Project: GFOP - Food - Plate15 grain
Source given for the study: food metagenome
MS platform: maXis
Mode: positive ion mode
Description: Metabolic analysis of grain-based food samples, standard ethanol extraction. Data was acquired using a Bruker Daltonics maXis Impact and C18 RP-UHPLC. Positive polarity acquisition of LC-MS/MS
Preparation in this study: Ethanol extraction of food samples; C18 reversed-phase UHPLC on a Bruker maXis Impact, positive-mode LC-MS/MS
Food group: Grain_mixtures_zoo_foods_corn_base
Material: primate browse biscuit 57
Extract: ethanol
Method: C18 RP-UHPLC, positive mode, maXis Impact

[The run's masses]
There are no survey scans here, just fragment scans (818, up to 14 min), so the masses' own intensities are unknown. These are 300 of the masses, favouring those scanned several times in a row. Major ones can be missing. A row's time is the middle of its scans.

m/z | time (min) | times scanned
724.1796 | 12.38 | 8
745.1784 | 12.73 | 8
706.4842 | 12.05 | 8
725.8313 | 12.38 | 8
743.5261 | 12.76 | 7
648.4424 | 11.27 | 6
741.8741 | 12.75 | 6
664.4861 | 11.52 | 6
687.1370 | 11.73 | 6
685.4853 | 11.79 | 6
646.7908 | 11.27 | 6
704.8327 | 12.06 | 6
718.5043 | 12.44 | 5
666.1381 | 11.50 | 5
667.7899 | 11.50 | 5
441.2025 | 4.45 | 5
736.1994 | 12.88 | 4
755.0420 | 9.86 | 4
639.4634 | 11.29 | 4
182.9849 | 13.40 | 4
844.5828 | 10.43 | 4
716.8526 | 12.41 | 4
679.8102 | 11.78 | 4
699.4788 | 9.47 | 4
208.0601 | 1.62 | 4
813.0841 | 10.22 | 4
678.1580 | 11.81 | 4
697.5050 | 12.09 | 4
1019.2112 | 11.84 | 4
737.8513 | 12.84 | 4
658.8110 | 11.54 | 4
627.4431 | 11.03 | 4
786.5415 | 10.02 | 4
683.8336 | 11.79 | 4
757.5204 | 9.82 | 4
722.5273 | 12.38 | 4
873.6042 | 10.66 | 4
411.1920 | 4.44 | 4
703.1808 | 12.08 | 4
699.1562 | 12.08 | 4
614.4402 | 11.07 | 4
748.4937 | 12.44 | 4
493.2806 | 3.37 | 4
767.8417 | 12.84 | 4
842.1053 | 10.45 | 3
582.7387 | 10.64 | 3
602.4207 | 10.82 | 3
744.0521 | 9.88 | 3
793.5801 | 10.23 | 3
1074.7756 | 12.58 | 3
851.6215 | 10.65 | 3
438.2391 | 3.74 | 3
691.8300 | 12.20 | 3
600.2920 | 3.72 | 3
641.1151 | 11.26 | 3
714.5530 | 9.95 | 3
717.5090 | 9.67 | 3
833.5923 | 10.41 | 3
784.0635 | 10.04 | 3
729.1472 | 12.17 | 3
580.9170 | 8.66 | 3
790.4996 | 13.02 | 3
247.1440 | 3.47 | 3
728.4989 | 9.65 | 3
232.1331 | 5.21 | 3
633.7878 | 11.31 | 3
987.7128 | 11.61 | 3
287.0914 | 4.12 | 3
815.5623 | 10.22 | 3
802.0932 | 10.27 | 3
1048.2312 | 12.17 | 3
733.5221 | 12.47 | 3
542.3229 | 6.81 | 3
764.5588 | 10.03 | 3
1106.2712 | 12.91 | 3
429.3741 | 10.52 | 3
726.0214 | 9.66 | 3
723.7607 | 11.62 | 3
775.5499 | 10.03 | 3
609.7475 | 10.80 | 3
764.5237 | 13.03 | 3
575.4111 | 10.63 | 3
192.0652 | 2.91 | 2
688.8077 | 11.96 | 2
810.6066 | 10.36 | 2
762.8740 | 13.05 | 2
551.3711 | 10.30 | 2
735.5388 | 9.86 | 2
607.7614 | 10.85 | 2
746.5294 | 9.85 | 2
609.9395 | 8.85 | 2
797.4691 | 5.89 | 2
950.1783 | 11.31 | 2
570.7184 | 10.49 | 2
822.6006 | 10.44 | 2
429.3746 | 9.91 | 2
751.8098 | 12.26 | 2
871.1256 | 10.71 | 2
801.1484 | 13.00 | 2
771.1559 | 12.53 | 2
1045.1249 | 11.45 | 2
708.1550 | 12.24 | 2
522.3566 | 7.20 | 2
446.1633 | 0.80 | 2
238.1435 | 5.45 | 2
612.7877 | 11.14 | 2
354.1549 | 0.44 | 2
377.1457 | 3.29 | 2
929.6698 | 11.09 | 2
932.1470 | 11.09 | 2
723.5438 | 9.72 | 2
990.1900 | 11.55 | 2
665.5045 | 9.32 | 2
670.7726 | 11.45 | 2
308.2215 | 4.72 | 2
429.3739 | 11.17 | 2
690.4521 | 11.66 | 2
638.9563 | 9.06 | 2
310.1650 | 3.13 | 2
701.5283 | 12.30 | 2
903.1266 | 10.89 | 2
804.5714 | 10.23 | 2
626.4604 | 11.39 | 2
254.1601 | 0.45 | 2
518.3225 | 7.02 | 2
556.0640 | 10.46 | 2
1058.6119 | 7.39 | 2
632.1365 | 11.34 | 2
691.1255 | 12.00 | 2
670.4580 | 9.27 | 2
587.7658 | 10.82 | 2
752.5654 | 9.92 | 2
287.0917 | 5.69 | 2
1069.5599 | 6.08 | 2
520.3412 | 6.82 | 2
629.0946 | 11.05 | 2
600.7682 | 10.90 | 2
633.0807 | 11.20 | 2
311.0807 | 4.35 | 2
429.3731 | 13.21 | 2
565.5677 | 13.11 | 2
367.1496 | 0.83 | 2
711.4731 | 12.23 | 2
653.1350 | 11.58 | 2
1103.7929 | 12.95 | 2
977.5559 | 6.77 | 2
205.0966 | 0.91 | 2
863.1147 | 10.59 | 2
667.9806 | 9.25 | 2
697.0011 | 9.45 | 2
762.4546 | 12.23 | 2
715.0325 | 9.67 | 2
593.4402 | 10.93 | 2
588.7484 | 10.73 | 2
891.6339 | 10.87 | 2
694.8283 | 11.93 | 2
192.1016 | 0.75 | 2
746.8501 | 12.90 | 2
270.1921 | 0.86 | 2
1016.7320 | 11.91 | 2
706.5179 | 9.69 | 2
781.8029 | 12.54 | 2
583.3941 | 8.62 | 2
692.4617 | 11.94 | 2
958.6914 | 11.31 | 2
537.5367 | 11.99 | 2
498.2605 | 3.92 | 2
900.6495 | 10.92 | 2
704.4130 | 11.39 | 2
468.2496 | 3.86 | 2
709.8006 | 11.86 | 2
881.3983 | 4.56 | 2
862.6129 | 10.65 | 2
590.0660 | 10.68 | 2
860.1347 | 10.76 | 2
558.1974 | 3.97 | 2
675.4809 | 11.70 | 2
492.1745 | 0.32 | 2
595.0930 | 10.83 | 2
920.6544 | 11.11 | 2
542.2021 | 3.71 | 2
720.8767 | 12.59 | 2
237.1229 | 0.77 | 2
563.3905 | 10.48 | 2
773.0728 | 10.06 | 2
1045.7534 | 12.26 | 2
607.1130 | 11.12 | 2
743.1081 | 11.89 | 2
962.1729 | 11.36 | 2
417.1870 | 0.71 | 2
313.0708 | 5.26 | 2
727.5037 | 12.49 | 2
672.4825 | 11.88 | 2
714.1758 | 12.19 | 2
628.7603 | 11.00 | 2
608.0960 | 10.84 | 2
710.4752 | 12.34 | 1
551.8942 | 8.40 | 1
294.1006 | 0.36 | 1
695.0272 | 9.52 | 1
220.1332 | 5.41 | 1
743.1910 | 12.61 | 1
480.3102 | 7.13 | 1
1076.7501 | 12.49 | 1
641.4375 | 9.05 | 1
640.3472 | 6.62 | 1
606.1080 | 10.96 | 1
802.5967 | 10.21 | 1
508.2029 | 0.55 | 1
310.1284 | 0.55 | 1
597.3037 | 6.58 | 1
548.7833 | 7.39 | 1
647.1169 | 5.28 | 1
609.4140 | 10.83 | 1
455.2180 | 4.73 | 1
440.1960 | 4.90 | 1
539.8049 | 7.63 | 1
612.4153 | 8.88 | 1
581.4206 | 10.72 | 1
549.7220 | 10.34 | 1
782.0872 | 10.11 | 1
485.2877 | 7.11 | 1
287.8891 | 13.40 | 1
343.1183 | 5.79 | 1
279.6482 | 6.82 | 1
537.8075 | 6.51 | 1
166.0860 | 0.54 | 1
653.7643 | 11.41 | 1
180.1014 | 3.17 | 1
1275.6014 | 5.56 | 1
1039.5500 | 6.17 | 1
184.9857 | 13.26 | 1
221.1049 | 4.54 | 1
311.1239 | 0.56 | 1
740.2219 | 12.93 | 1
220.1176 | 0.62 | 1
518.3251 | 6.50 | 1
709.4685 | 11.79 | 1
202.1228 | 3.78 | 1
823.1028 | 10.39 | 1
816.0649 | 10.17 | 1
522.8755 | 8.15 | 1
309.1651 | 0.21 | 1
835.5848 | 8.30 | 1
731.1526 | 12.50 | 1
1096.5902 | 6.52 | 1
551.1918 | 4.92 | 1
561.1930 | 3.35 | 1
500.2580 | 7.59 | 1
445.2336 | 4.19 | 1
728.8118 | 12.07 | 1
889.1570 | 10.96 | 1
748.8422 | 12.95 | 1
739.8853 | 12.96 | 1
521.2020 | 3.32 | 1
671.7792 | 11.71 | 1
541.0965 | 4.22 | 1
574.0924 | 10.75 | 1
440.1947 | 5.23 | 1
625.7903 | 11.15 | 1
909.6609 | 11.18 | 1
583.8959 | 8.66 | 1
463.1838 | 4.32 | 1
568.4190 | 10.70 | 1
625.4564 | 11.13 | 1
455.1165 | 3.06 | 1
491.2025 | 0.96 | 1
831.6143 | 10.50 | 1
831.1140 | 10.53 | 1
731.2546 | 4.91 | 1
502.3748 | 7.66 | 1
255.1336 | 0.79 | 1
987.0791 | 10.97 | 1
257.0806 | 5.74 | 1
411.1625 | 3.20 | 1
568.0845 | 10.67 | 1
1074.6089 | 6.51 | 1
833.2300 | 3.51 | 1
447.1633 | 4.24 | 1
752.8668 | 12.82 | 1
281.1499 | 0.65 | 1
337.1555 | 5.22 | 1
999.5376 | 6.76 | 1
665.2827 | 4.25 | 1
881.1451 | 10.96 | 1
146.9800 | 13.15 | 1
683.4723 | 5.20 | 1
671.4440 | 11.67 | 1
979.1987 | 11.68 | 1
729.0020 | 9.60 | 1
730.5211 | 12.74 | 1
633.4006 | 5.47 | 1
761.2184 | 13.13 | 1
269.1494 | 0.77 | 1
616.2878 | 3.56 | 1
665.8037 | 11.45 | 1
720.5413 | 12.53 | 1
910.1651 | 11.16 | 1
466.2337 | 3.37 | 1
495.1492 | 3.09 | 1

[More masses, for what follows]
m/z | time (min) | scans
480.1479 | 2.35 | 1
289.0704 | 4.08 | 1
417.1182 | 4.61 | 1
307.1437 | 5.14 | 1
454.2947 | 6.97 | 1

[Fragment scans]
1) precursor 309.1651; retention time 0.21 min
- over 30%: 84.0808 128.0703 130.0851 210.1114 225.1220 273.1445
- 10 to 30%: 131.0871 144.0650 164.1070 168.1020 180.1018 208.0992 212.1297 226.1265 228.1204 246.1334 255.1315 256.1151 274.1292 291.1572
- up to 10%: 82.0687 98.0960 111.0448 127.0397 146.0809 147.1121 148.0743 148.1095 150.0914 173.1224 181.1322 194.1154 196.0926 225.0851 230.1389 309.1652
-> [M+H]+ of C12H24N2O7. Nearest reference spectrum fructosyl-lysine, NC(CCCCNCC(=O)C(O)C(O)C(O)CO)C(=O)O; the fit is partial, so an isomer is as likely. Class: Organic acids and derivatives > Carboxylic acids and derivatives.
Peak assignments: 84.0808 C5H10N+ | 98.0960 C6H12N+ | 111.0448 C6H7O2+ | 128.0703 C6H10NO2+ | 130.0851 C6H12NO2+ | 144.0650 C6H10NO3+ | 146.0809 C6H12NO3+ | 147.1121 C6H15N2O2+ | 164.1070 C10H14NO+ | 180.1018 C10H14NO2+ | 225.1220 C11H17N2O3+ | 273.1445 C12H21N2O5+ (2 H2O lost) | 309.1652 C12H25N2O7+ precursor

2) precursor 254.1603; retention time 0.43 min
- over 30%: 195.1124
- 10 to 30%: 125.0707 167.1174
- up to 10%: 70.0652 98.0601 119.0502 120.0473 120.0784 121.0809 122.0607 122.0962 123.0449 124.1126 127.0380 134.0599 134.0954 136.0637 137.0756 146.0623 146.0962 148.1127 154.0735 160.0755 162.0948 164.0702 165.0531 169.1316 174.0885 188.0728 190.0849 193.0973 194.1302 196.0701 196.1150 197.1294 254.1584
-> Tentatively Verpacamide A, NC(N)=NCCCC1NC(=O)C2CCCN2C1=O or a related isomer (C11H19N5O2, [M+H]+). (p = 0.64). Class: Carboxylic acids and derivatives.
Peak assignments: 98.0601 C5H8NO+ | 122.0607 C7H8NO+ | 125.0707 C6H9N2O+ | 167.1174 C9H15N2O+ (C2H5N3O lost) | 195.1124 C10H15N2O2+ (CH5N3 lost) | 197.1294 C10H17N2O2+ (CH3N3 lost) | 254.1584 C11H20N5O2+ precursor

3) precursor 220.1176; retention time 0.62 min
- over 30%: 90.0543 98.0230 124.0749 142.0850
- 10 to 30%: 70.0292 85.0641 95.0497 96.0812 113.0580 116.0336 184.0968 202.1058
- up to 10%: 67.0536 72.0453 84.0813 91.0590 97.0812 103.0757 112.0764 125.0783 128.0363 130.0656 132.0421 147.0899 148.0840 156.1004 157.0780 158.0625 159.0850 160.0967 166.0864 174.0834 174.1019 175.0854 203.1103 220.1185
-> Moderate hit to pantothenic acid, C(=O)(NCCC(=O)O)C(O)C(C)(C)CO; C9H17NO5 as [M+H]+. The formula is firmer than the structure. (Organic oxygen compounds / Organooxygen compounds).
Peak assignments: 67.0536 C5H7+ | 70.0292 C3H4NO+ | 72.0453 C3H6NO+ | 85.0641 C5H9O+ | 90.0543 C3H8NO2+ | 95.0497 C6H7O+ | 96.0812 C6H10N+ | 98.0230 C4H4NO2+ | 103.0757 C5H11O2+ | 112.0764 C6H10NO+ | 116.0336 C4H6NO3+ | 124.0749 C7H10NO+ | 142.0850 C7H12NO2+ (C2H6O3 lost) | 160.0967 C7H14NO3+ (C2H4O2 lost) | 184.0968 C9H14NO3+ (2 H2O lost) | 202.1058 C9H16NO4+ (H2O lost) | 220.1185 C9H18NO5+ precursor

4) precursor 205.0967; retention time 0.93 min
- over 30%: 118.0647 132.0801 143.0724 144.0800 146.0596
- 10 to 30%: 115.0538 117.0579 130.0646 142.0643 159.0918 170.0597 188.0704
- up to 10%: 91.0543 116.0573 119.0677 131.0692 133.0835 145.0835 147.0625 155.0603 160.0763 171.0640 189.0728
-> Putatively Tryptophan (C11H12N2O2, [M+H]+): C(=O)(O)C(N)Cc1c[nH]c2ccccc12. (Indoles and derivatives).
Peak assignments: 91.0543 C7H7+ | 115.0538 C9H7+ (C2H6N2O2 lost) | 117.0579 C8H7N+• | 118.0647 C8H8N+ (C3H5NO2 lost) | 130.0646 C9H8N+ indolylmethyl (quinolinium) | 132.0801 C9H10N+ (C2H3NO2 lost) | 142.0643 C10H8N+ (CH5NO2 lost) | 143.0724 C10H9N+• | 144.0800 C10H10N+ (CH3NO2 lost) | 146.0596 C9H8NO+ (C2H5NO lost) | 159.0918 C10H11N2+ tryptophan immonium | 170.0597 C11H8NO+ (H2O + NH3 lost) | 188.0704 C11H10NO2+ (NH3 lost)

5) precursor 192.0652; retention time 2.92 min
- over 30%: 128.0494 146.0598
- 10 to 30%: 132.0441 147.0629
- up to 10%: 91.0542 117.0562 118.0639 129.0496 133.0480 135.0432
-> Level 2: (2-oxo-2,3-dihydro-1H-indol-3-yl)acetic acid | C10H9NO3 | [M+H]+ | c12ccccc1C(CC(=O)O)C(O)=N2 The isomer 2-oxo-1,2,3,4-tetrahydroquinoline-4-carboxylic acid (O=C1CC(C(=O)O)c2ccccc2N1) fits about as well. Compound class: Indoles and derivatives.
Peak assignments: 91.0542 C7H7+ | 118.0639 C8H8N+ (C2H2O3 lost) | 128.0494 C9H6N+ (CH2O2 + H2O lost) | 132.0441 C8H6NO+ (C2H4O2 lost) | 146.0598 C9H8NO+ (CH2O2 lost)

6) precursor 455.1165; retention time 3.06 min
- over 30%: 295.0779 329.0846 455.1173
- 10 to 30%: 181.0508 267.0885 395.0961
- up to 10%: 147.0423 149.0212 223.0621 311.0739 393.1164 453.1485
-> Likely Licoagroside B, Cc1occc(=O)c1OC1OC(COC(=O)CC(C)(O)CC(=O)O)C(O)C(O)C1O or a close isomer (C18H24O12, [M+Na]+). (p = 0.77). Class: Saccharolipids.
Peak assignments: 147.0423 C7H8NaO2+ | 149.0212 C6H6NaO3+ | 295.0779 C12H16NaO7+ | 393.1164 C17H22NaO9+ (CH2O3 lost) | 455.1173 C18H24NaO12+ precursor

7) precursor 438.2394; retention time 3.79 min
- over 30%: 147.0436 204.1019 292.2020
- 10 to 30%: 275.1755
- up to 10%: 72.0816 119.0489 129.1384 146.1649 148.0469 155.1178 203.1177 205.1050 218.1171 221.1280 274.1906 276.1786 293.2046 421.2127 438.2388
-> Dicoumaroyl Spermidine, C25H31N3O4, [M+H]+, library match (level 2). SMILES c1cc(O)ccc1C=CC(=O)NCCCCNCCCNC(=O)C=Cc1ccc(O)cc1. Compound class: Benzenoids > Benzene and substituted derivatives.
Peak assignments: 72.0816 C4H10N+ | 119.0489 C8H7O+ | 129.1384 C7H17N2+ | 146.1649 C7H20N3+ | 147.0436 C9H7O2+ coumaroyl acylium | 203.1177 C12H15N2O+ | 204.1019 C12H14NO2+ | 221.1280 C12H17N2O2+ | 274.1906 C16H24N3O+ | 275.1755 C16H23N2O2+ | 292.2020 C16H26N3O2+ | 421.2127 C25H29N2O4+ (NH3 lost) | 438.2388 C25H32N3O4+ precursor

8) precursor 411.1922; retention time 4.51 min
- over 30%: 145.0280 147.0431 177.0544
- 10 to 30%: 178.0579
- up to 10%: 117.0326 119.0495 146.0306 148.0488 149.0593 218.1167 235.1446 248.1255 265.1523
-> [M+H]+ of C23H26N2O5, probably COc1cc(C=CC(=O)NCCCCNC(=O)C=Cc2ccc(O)cc2)ccc1O. (p = 0.72). Class: Cinnamic acids and derivatives.
Ranked candidates for C23H26N2O5 [M+H]+: COc1cc(C=CC(=O)NCCCCNC(=O)C=Cc2ccc(O)cc2)ccc1O: 72% | Coumaroyl feruloylputrescine, COc1cc(C=CC(=O)N(CCCCN)C(=O)C=Cc2ccc(O)cc2)ccc1O: 4% | not listed: 24%
Peak assignments: 117.0326 C8H5O+ | 119.0495 C8H7O+ | 145.0280 C9H5O2+ | 147.0431 C9H7O2+ coumaroyl acylium | 149.0593 C9H9O2+ | 177.0544 C10H9O3+ feruloyl acylium | 235.1446 C13H19N2O2+

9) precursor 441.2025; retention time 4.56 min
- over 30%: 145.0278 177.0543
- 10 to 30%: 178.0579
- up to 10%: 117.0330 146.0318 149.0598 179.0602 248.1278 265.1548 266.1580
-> [M+H]+, C24H28N2O6, COc1cc(C=CC(=O)NCCCCNC(=O)C=Cc2ccc(O)c(OC)c2)ccc1O, Diferuloyl putrescine [level 2]. (Benzenoids > Phenols).
Peak assignments: 117.0330 C8H5O+ | 145.0278 C9H5O2+ | 149.0598 C9H9O2+ | 177.0543 C10H9O3+ feruloyl acylium | 248.1278 C14H18NO3+ | 265.1548 C14H21N2O3+

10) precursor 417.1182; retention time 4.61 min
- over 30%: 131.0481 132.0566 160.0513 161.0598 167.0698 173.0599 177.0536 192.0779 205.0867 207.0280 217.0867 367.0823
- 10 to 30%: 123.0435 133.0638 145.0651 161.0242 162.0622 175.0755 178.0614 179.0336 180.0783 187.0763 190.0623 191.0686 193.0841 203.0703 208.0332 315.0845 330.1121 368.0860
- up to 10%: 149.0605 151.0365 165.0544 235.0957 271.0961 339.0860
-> Tentatively Cleomiscosin C, COc1cc(C2Oc3c(OC)cc4ccc(=O)oc4c3OC2CO)cc(OC)c1O or a related isomer (C21H20O9, [M+H]+). (p = 0.52).
Ranked candidates for C21H20O9 [M+H]+: Cleomiscosin C, COc1cc(C2Oc3c(OC)cc4ccc(=O)oc4c3OC2CO)cc(OC)c1O: 21% | Clemiscosin D, COc1cc(C2Oc3c(c(OC)cc4ccc(=O)oc34)OC2CO)cc(OC)c1O: 8% | Aleuritin, COc1cc(C2Oc3c(OC)cc4oc(=O)ccc4c3OC2CO)cc(OC)c1O: 7% | not listed: 64%
Peak assignments: 123.0435 C7H7O2+ | 131.0481 C9H7O+ | 132.0566 C9H8O+• | 133.0638 C9H9O+ | 145.0651 C10H9O+ | 149.0605 C9H9O2+ | 160.0513 C10H8O2+• | 161.0242 C9H5O3+ | 161.0598 C10H9O2+ | 165.0544 C9H9O3+ | 167.0698 C9H11O3+ | 173.0599 C11H9O2+ | 175.0755 C11H11O2+ | 177.0536 C10H9O3+ | 178.0614 C10H10O3+• | 179.0336 C9H7O4+ | 180.0783 C10H12O3+• | 187.0763 C12H11O2+ | 190.0623 C11H10O3+• | 192.0779 C11H12O3+• | 203.0703 C12H11O3+ | 205.0867 C12H13O3+ | 207.0280 C10H7O5+ | 217.0867 C13H13O3+ | 235.0957 C13H15O4+ | 271.0961 C16H15O4+ | 315.0845 C17H15O6+ | 339.0860 C19H15O6+ (C2H6O3 lost) | 367.0823 C20H15O7+

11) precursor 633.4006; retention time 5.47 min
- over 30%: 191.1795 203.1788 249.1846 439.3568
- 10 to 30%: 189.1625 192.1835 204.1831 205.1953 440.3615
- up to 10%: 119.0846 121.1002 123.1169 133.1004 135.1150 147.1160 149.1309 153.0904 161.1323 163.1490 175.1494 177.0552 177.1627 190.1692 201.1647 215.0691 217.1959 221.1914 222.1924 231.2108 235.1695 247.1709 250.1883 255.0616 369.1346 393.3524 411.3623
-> Likely Calenduloside E, CC1(C)CCC2(C(=O)O)CCC3(C)C(=CCC4C5(C)CCC(OC6OC(C(=O)O)C(O)C(O)C6O)C(C)(C)C5CCC43C)C2C1 or a close isomer (C36H56O9, [M+H]+). (p = 0.79). Class: Prenol lipids.
Peak assignments: 161.1323 C12H17+ | 163.1490 C12H19+ | 189.1625 C14H21+ | 191.1795 C14H23+ | 201.1647 C15H21+ | 203.1788 C15H23+ | 205.1953 C15H25+ | 217.1959 C16H25+ | 235.1695 C15H23O2+ | 249.1846 C16H25O2+ | 393.3524 C29H45+ | 411.3623 C29H47O+ | 439.3568 C30H47O2+

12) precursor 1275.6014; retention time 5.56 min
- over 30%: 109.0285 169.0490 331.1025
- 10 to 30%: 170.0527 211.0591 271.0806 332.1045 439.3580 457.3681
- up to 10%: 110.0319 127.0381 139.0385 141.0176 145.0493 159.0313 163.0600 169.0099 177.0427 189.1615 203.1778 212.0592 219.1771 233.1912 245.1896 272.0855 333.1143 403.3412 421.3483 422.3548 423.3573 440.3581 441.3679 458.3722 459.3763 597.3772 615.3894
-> Likely Soyasaponin Af, CC(=O)OCC1OC(OC2C(O)COC(OC3C(O)C(C)(C)CC4C5=CCC6C7(C)CCC(OC8OC(C(=O)O)C(O)C(O)C8OC8OC(CO)C(O)C(O)C8O)C(C)(CO)C7CCC6(C)C5(C)CCC43C)C2O)C(OC(C)=O)C(OC(C)=O)C1OC(C)=O or a close isomer (C61H94O28, [M+H]+). (p = 0.78). Class: Organooxygen compounds.
Peak assignments: 109.0285 C6H5O2+ | 127.0381 C6H7O3+ | 139.0385 C7H7O3+ | 141.0176 C6H5O4+ | 145.0493 C6H9O4+ | 163.0600 C6H11O5+ | 169.0490 C8H9O4+ | 211.0591 C10H11O5+ | 271.0806 C12H15O7+ | 331.1025 C14H19O9+ | 421.3483 C30H45O+ | 439.3580 C30H47O2+ | 457.3681 C30H49O3+

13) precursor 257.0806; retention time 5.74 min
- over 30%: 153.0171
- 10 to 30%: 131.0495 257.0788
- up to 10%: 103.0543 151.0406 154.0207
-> C15H12O4, seen as [M+H]+. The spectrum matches Pinocembrin, O=C1CC(c2ccccc2)Oc2cc(O)cc(O)c21 (MSI level 2). Class: Phenylpropanoids and polyketides > Flavonoids.
Peak assignments: 103.0543 C8H7+ | 131.0495 C9H7O+ | 153.0171 C7H5O4+ | 257.0788 C15H13O4+ precursor

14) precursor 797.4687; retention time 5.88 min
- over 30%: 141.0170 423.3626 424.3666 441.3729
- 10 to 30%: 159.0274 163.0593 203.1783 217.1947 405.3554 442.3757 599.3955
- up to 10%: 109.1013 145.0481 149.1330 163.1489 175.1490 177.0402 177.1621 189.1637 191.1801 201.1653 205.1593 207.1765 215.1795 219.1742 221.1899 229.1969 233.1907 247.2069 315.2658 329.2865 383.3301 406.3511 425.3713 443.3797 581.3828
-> Tentatively Soyasaponin III, CC1(C)CC(O)C2(C)CCC3(C)C(=CCC4C5(C)CCC(OC6OC(C(=O)O)C(O)C(O)C6OC6OC(CO)C(O)C(O)C6O)C(C)(CO)C5CCC43C)C2C1 or a related isomer (C42H68O14, [M+H]+). (p = 0.69). Class: Prenol lipids.
Peak assignments: 109.1013 C8H13+ | 141.0170 C6H5O4+ | 145.0481 C6H9O4+ | 149.1330 C11H17+ | 159.0274 C6H7O5+ | 163.0593 C6H11O5+ | 163.1489 C12H19+ | 175.1490 C13H19+ | 177.0402 C6H9O6+ | 189.1637 C14H21+ | 191.1801 C14H23+ | 203.1783 C15H23+ | 205.1593 C14H21O+ | 215.1795 C16H23+ | 217.1947 C16H25+ | 219.1742 C15H23O+ | 221.1899 C15H25O+ | 233.1907 C16H25O+ | 247.2069 C17H27O+ | 315.2658 C22H35O+ | 383.3301 C27H43O+ | 405.3554 C23H49O5+ | 423.3626 C30H47O+ | 441.3729 C30H49O2+

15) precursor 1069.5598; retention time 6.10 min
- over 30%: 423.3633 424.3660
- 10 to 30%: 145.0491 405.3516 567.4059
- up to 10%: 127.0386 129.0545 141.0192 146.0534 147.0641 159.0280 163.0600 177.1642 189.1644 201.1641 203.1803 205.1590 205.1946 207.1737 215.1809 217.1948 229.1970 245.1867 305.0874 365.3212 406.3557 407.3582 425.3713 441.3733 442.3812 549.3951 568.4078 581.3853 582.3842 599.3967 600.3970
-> Likely Soyasaponin bg, CC1=C(O)C(=O)CC(OC2CC(C)(C)CC3C4=CCC5C6(C)CCC(OC7OC(C(=O)O)C(O)C(O)C7OC7OC(CO)C(O)C(O)C7OC7OC(C)C(O)C(O)C7O)C(C)(CO)C6CCC5(C)C4(C)CCC23C)O1 or a close isomer (C54H84O21, [M+H]+). (p = 0.72).
Peak assignments: 127.0386 C6H7O3+ | 129.0545 C6H9O3+ | 145.0491 C6H9O4+ | 147.0641 C6H11O4+ | 163.0600 C6H11O5+ | 201.1641 C15H21+ | 203.1803 C15H23+ | 217.1948 C16H25+ | 365.3212 C27H41+ | 405.3516 C30H45+ | 423.3633 C30H47O+ | 441.3733 C30H49O2+

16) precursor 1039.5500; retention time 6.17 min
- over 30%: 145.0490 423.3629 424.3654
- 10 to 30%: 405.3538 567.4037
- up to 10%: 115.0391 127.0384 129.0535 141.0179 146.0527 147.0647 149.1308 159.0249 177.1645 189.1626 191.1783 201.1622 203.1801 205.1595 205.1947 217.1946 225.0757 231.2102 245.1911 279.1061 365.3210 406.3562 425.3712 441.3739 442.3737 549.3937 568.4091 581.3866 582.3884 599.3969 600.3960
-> Likely 3-Rha(1-2)Ara(1-2)GluA-22-DDMP Soyasaponenol B (NMR), CC1=C(O)C(=O)CC(OC2CC(C)(C)CC3C4=CCC5C6(C)CCC(OC7OC(C(=O)O)C(O)C(O)C7OC7OCC(O)C(O)C7OC7OC(C)C(O)C(O)C7O)C(C)(CO)C6CCC5(C)C4(C)CCC23C)O1 or a close isomer (C53H82O20, [M+H]+). (p = 0.80). Class: Organooxygen compounds.
Peak assignments: 127.0384 C6H7O3+ | 129.0535 C6H9O3+ | 141.0179 C6H5O4+ | 145.0490 C6H9O4+ | 147.0647 C6H11O4+ | 189.1626 C14H21+ | 203.1801 C15H23+ | 205.1595 C14H21O+ | 217.1946 C16H25+ | 365.3210 C27H41+ | 423.3629 C30H47O+ | 441.3739 C30H49O2+

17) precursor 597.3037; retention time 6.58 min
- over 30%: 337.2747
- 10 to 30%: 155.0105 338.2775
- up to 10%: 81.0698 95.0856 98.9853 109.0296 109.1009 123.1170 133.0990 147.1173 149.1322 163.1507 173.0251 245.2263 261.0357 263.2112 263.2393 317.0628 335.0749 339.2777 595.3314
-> Tentatively the lipid LPI 18:2 (C27H49O12P, [M+H]+). (p = 0.67).
Peak assignments: 109.1009 C8H13+ | 155.0105 C3H8O5P+ | 261.0357 C6H14O9P+ | 337.2747 C21H37O3+

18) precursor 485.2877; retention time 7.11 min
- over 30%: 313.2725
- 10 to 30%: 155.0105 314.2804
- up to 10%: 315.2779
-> Likely the lipid LPG 16:0 (C22H45O9P, [M+H]+). (p = 0.80).
Peak assignments: 155.0105 C3H8O5P+ | 313.2725 C19H37O3+

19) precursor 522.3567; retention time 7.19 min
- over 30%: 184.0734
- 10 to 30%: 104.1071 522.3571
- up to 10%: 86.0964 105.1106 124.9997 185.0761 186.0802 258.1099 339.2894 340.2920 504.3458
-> [M+H]+ of LPC 18:1, C26H52NO7P (rule-based lipid annotation).
Peak assignments: 104.1071 C5H14NO+ | 124.9997 C2H6O4P+ | 184.0734 C5H15NO4P+ | 339.2894 C21H39O3+ | 504.3458 C26H51NO6P+ (H2O lost) | 522.3571 C26H53NO7P+ precursor

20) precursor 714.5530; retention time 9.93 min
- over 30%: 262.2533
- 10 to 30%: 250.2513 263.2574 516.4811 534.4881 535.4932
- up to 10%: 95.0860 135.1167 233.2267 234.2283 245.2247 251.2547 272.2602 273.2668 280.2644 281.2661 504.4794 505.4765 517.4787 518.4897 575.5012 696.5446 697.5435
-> Tentatively the lipid HexCer 34:2;O3 (C40H75NO9, [M+H]+). (p = 0.53).
Peak assignments: 233.2267 C17H29+ | 245.2247 C18H29+ | 250.2513 C17H32N+ | 262.2533 C18H32N+ | 280.2644 C18H34NO+ | 504.4794 C33H62NO2+ | 518.4897 C34H64NO2+ | 534.4881 C34H64NO3+ | 575.5012 C37H67O4+ | 696.5446 C40H74NO8+ (H2O lost)

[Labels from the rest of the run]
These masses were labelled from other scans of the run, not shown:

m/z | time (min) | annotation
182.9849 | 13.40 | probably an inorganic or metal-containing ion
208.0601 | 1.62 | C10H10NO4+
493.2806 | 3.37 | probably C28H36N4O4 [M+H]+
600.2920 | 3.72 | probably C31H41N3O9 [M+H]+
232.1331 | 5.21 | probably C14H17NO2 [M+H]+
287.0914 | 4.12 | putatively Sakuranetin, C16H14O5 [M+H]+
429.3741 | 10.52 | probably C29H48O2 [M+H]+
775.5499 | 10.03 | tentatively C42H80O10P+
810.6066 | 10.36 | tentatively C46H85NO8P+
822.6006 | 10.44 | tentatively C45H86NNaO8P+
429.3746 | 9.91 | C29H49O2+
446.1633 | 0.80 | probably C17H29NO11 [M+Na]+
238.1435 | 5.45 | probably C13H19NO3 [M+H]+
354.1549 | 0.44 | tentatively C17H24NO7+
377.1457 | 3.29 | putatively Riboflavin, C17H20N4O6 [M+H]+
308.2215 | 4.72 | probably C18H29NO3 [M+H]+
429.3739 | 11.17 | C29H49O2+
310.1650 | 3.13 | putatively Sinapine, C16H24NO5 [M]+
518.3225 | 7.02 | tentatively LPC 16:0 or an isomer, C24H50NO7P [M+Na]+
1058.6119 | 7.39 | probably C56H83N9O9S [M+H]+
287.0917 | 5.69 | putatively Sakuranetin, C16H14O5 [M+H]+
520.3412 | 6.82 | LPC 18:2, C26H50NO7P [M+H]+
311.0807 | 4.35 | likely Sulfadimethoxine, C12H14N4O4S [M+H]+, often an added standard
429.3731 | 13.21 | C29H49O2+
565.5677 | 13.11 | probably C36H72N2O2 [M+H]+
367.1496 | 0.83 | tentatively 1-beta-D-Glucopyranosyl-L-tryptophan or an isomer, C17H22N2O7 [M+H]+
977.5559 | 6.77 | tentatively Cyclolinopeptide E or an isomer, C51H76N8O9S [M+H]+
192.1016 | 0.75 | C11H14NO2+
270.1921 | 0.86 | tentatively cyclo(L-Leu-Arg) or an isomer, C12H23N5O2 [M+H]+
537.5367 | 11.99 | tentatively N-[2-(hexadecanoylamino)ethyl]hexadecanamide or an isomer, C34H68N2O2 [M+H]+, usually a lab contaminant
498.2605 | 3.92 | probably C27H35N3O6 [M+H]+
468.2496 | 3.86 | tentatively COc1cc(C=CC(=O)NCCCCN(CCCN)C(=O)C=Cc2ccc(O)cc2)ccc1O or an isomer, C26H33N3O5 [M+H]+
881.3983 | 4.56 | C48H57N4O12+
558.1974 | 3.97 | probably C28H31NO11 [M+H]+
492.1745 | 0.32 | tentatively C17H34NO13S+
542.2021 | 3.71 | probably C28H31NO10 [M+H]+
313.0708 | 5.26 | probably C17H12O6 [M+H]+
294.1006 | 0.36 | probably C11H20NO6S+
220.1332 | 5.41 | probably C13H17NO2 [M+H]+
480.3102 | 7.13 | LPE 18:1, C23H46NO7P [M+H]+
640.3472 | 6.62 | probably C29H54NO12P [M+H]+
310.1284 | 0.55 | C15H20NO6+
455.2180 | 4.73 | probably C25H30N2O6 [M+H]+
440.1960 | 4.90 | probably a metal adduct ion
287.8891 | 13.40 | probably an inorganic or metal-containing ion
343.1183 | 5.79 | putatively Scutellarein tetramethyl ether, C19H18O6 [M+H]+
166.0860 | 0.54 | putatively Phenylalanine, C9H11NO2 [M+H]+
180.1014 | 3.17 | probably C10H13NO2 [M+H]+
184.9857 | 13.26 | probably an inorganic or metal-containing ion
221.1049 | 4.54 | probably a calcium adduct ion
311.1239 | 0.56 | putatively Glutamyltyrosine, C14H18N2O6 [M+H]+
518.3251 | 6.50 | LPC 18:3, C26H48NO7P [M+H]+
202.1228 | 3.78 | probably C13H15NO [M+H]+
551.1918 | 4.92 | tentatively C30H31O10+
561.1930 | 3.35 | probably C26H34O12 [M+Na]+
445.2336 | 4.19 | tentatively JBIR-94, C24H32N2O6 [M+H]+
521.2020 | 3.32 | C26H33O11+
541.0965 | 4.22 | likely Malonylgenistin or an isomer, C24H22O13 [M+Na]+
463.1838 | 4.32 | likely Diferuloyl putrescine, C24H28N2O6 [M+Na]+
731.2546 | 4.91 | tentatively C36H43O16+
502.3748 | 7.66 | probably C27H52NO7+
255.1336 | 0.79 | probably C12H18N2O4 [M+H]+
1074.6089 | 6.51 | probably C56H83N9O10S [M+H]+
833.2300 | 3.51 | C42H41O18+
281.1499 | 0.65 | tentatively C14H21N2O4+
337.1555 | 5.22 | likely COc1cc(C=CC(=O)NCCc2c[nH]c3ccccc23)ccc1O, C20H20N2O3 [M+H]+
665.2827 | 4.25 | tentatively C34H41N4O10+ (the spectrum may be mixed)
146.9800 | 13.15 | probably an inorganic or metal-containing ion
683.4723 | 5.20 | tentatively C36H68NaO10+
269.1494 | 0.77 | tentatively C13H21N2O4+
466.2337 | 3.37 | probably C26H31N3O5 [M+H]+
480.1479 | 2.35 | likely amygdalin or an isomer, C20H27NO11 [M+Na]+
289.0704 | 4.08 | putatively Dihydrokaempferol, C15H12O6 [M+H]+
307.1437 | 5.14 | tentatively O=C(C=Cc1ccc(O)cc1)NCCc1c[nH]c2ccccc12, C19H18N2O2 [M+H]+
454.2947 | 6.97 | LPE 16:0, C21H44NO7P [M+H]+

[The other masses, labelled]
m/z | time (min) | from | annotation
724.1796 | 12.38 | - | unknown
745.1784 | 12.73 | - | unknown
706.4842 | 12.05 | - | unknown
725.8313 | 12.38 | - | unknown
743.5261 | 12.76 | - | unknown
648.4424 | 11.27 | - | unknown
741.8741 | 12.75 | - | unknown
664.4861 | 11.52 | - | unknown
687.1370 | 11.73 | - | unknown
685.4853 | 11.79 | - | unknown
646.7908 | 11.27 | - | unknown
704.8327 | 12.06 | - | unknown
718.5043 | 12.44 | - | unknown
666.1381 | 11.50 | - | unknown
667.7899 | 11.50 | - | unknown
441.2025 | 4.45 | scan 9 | putatively Diferuloyl putrescine, C24H28N2O6 [M+H]+
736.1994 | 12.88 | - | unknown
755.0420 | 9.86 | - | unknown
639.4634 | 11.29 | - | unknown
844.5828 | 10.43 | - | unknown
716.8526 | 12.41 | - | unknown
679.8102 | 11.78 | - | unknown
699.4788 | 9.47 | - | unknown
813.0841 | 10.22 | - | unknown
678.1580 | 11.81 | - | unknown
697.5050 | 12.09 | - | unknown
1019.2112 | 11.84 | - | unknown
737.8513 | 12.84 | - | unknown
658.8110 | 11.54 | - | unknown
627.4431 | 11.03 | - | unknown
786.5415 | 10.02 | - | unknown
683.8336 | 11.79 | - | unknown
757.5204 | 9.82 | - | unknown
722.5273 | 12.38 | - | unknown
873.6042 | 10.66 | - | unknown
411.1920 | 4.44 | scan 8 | likely COc1cc(C=CC(=O)NCCCCNC(=O)C=Cc2ccc(O)cc2)ccc1O, C23H26N2O5 [M+H]+
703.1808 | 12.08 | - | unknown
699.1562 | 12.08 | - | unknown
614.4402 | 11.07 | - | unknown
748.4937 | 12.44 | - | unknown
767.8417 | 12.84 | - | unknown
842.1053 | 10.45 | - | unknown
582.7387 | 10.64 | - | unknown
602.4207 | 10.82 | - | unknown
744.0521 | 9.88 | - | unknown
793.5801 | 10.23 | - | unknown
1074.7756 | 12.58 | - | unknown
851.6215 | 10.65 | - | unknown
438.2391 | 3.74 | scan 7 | putatively Dicoumaroyl Spermidine, C25H31N3O4 [M+H]+
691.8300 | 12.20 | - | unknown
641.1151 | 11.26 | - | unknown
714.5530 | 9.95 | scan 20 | tentatively HexCer 34:2;O3, C40H75NO9 [M+H]+
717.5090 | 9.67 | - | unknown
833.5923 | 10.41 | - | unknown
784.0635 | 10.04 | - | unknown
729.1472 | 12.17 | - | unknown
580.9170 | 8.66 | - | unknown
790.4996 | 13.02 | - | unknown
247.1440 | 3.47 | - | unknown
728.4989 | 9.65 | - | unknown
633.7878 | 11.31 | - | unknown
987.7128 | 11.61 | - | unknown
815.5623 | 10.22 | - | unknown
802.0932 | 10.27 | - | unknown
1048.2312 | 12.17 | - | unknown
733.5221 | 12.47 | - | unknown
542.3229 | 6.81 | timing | probably [M+Na]+ of the molecule that gives 520.3412 (LPC 18:2)
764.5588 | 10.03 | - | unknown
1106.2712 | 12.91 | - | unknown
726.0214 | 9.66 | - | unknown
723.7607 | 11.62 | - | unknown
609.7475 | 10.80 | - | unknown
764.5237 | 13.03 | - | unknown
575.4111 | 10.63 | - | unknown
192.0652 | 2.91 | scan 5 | putatively (2-oxo-2,3-dihydro-1H-indol-3-yl)acetic acid or an isomer, C10H9NO3 [M+H]+
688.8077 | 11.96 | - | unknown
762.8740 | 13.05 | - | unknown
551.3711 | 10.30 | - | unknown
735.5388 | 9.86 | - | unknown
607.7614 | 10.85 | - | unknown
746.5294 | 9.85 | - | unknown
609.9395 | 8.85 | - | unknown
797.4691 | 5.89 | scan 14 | tentatively Soyasaponin III or an isomer, C42H68O14 [M+H]+
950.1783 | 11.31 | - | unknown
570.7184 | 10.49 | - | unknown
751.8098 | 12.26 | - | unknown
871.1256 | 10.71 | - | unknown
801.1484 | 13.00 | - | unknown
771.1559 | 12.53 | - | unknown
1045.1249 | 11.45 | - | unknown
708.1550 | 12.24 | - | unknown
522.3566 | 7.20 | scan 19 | LPC 18:1, C26H52NO7P [M+H]+
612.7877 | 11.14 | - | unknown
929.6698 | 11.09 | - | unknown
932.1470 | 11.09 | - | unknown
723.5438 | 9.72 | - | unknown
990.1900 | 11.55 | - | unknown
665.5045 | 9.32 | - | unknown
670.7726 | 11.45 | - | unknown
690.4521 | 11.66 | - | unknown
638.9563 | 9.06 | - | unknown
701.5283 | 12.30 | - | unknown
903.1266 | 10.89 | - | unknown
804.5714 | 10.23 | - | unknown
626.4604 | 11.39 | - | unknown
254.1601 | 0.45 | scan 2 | tentatively Verpacamide A or an isomer, C11H19N5O2 [M+H]+
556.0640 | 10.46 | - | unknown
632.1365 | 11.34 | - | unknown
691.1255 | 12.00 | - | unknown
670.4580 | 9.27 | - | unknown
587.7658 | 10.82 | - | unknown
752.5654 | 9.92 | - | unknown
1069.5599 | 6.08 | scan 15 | likely Soyasaponin bg or an isomer, C54H84O21 [M+H]+
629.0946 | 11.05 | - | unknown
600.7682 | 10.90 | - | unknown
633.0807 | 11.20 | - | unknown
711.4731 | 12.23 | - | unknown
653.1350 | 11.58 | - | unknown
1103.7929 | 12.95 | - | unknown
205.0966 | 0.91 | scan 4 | putatively Tryptophan, C11H12N2O2 [M+H]+
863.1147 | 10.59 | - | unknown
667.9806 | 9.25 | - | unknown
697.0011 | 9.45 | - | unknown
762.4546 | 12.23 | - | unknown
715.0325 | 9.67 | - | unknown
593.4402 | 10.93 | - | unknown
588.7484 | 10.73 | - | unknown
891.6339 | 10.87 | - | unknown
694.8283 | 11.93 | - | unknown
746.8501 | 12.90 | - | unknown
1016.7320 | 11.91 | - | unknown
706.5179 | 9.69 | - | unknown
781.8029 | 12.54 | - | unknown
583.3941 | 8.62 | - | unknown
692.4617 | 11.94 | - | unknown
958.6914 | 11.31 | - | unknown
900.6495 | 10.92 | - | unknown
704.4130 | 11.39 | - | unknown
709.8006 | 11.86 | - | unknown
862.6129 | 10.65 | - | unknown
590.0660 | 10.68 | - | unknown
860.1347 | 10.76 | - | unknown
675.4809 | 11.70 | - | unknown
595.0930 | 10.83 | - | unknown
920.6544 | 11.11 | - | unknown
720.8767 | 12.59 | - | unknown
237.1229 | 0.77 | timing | probably [M+H-H2O]+ of the molecule that gives 255.1336 (C12H18N2O4)
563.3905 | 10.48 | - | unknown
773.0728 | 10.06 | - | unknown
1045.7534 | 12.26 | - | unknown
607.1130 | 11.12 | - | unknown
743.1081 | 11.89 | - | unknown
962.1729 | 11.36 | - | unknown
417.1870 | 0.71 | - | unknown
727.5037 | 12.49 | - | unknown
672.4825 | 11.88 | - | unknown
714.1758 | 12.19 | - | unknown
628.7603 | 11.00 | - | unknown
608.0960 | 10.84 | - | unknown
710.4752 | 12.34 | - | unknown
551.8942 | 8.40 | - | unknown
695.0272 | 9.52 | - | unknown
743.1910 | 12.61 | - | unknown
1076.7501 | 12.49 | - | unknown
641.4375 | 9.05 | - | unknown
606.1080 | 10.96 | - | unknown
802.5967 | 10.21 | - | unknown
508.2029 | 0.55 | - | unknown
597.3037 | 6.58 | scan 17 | tentatively LPI 18:2, C27H49O12P [M+H]+
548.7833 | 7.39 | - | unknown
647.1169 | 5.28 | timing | probably [2M+Na]+ of the molecule that gives 313.0708 (C17H12O6)
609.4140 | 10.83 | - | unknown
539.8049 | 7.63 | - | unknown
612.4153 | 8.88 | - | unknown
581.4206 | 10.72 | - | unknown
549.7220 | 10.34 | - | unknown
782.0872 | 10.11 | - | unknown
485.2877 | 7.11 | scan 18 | likely LPG 16:0, C22H45O9P [M+H]+
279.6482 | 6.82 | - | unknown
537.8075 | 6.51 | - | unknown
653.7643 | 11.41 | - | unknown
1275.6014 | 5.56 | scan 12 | likely Soyasaponin Af or an isomer, C61H94O28 [M+H]+
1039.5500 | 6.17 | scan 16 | likely 3-Rha(1-2)Ara(1-2)GluA-22-DDMP Soyasaponenol B (NMR) or an isomer, C53H82O20 [M+H]+
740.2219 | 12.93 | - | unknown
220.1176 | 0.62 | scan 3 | tentatively pantothenic acid or an isomer, C9H17NO5 [M+H]+
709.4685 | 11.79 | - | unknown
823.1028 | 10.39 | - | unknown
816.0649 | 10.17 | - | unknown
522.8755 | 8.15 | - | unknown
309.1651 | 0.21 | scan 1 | tentatively fructosyl-lysine or an isomer, C12H24N2O7 [M+H]+
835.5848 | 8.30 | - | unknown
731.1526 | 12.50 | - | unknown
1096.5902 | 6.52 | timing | probably [M+Na]+ of the molecule that gives 1074.6089 (C56H83N9O10S)
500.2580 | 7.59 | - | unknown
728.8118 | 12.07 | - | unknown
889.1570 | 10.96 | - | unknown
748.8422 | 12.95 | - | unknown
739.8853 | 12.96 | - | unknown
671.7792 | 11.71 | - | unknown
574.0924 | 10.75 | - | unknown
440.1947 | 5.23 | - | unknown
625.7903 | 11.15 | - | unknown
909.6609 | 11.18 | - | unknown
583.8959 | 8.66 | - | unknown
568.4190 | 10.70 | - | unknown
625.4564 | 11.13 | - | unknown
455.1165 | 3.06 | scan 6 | likely Licoagroside B or an isomer, C18H24O12 [M+Na]+
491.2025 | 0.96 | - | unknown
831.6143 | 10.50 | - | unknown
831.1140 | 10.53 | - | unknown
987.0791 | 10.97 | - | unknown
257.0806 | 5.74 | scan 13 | putatively Pinocembrin, C15H12O4 [M+H]+
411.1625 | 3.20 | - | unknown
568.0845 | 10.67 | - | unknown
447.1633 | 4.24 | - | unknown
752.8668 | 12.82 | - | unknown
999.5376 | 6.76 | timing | probably [M+Na]+ of the molecule that gives 977.5559 (tentatively Cyclolinopeptide E or an isomer)
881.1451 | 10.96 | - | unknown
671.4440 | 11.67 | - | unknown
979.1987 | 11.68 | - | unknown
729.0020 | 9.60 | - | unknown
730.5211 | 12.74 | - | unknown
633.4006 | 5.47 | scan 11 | likely Calenduloside E or an isomer, C36H56O9 [M+H]+
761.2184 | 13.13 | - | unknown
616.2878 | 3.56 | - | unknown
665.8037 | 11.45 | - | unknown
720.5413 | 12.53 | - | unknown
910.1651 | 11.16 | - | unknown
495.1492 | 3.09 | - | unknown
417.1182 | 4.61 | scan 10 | tentatively Cleomiscosin C or an isomer, C21H20O9 [M+H]+

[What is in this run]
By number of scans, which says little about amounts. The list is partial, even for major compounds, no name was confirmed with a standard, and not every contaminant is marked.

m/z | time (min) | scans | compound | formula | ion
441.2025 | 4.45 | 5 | putatively Diferuloyl putrescine | C24H28N2O6 | [M+H]+
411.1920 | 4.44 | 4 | likely COc1cc(C=CC(=O)NCCCCNC(=O)C=Cc2ccc(O)cc2)ccc1O | C23H26N2O5 | [M+H]+
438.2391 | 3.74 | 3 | putatively Dicoumaroyl Spermidine | C25H31N3O4 | [M+H]+
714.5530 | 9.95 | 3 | tentatively HexCer 34:2;O3 | C40H75NO9 | [M+H]+
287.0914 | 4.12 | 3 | putatively Sakuranetin | C16H14O5 | [M+H]+
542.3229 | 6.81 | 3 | LPC 18:2 | C26H50NO7P | probably [M+Na]+
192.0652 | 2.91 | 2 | putatively (2-oxo-2,3-dihydro-1H-indol-3-yl)acetic acid or an isomer | C10H9NO3 | [M+H]+
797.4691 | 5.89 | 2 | tentatively Soyasaponin III or an isomer | C42H68O14 | [M+H]+
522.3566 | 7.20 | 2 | LPC 18:1 | C26H52NO7P | [M+H]+
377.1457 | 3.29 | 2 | putatively Riboflavin | C17H20N4O6 | [M+H]+
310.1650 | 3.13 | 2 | putatively Sinapine | C16H24NO5 | [M]+
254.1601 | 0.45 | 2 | tentatively Verpacamide A or an isomer | C11H19N5O2 | [M+H]+
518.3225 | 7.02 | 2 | tentatively LPC 16:0 or an isomer | C24H50NO7P | [M+Na]+
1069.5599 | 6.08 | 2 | likely Soyasaponin bg or an isomer | C54H84O21 | [M+H]+
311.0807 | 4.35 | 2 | likely Sulfadimethoxine, often an added standard | C12H14N4O4S | [M+H]+
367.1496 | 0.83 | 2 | tentatively 1-beta-D-Glucopyranosyl-L-tryptophan or an isomer | C17H22N2O7 | [M+H]+
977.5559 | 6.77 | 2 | tentatively Cyclolinopeptide E or an isomer | C51H76N8O9S | [M+H]+
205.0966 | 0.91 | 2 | putatively Tryptophan | C11H12N2O2 | [M+H]+
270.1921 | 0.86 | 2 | tentatively cyclo(L-Leu-Arg) or an isomer | C12H23N5O2 | [M+H]+
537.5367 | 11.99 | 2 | tentatively N-[2-(hexadecanoylamino)ethyl]hexadecanamide or an isomer, usually a lab contaminant | C34H68N2O2 | [M+H]+
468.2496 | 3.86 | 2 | tentatively COc1cc(C=CC(=O)NCCCCN(CCCN)C(=O)C=Cc2ccc(O)cc2)ccc1O or an isomer | C26H33N3O5 | [M+H]+
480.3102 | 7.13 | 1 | LPE 18:1 | C23H46NO7P | [M+H]+
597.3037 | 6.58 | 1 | tentatively LPI 18:2 | C27H49O12P | [M+H]+
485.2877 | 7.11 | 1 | likely LPG 16:0 | C22H45O9P | [M+H]+
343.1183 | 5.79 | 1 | putatively Scutellarein tetramethyl ether | C19H18O6 | [M+H]+
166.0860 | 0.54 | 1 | putatively Phenylalanine | C9H11NO2 | [M+H]+
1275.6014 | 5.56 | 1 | likely Soyasaponin Af or an isomer | C61H94O28 | [M+H]+
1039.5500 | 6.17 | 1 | likely 3-Rha(1-2)Ara(1-2)GluA-22-DDMP Soyasaponenol B (NMR) or an isomer | C53H82O20 | [M+H]+
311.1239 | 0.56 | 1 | putatively Glutamyltyrosine | C14H18N2O6 | [M+H]+
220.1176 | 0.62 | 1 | tentatively pantothenic acid or an isomer | C9H17NO5 | [M+H]+
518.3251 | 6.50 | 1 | LPC 18:3 | C26H48NO7P | [M+H]+
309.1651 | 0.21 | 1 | tentatively fructosyl-lysine or an isomer | C12H24N2O7 | [M+H]+
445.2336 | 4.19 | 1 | tentatively JBIR-94 | C24H32N2O6 | [M+H]+
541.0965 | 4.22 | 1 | likely Malonylgenistin or an isomer | C24H22O13 | [M+Na]+
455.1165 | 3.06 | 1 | likely Licoagroside B or an isomer | C18H24O12 | [M+Na]+
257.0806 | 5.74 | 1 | putatively Pinocembrin | C15H12O4 | [M+H]+
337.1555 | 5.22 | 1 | likely COc1cc(C=CC(=O)NCCc2c[nH]c3ccccc23)ccc1O | C20H20N2O3 | [M+H]+
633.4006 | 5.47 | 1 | likely Calenduloside E or an isomer | C36H56O9 | [M+H]+
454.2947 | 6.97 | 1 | LPE 16:0 | C21H44NO7P | [M+H]+
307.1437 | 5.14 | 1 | tentatively O=C(C=Cc1ccc(O)cc1)NCCc1c[nH]c2ccccc12 | C19H18N2O2 | [M+H]+
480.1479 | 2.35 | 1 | likely amygdalin or an isomer | C20H27NO11 | [M+Na]+
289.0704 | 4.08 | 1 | putatively Dihydrokaempferol | C15H12O6 | [M+H]+
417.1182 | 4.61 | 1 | tentatively Cleomiscosin C or an isomer | C21H20O9 | [M+H]+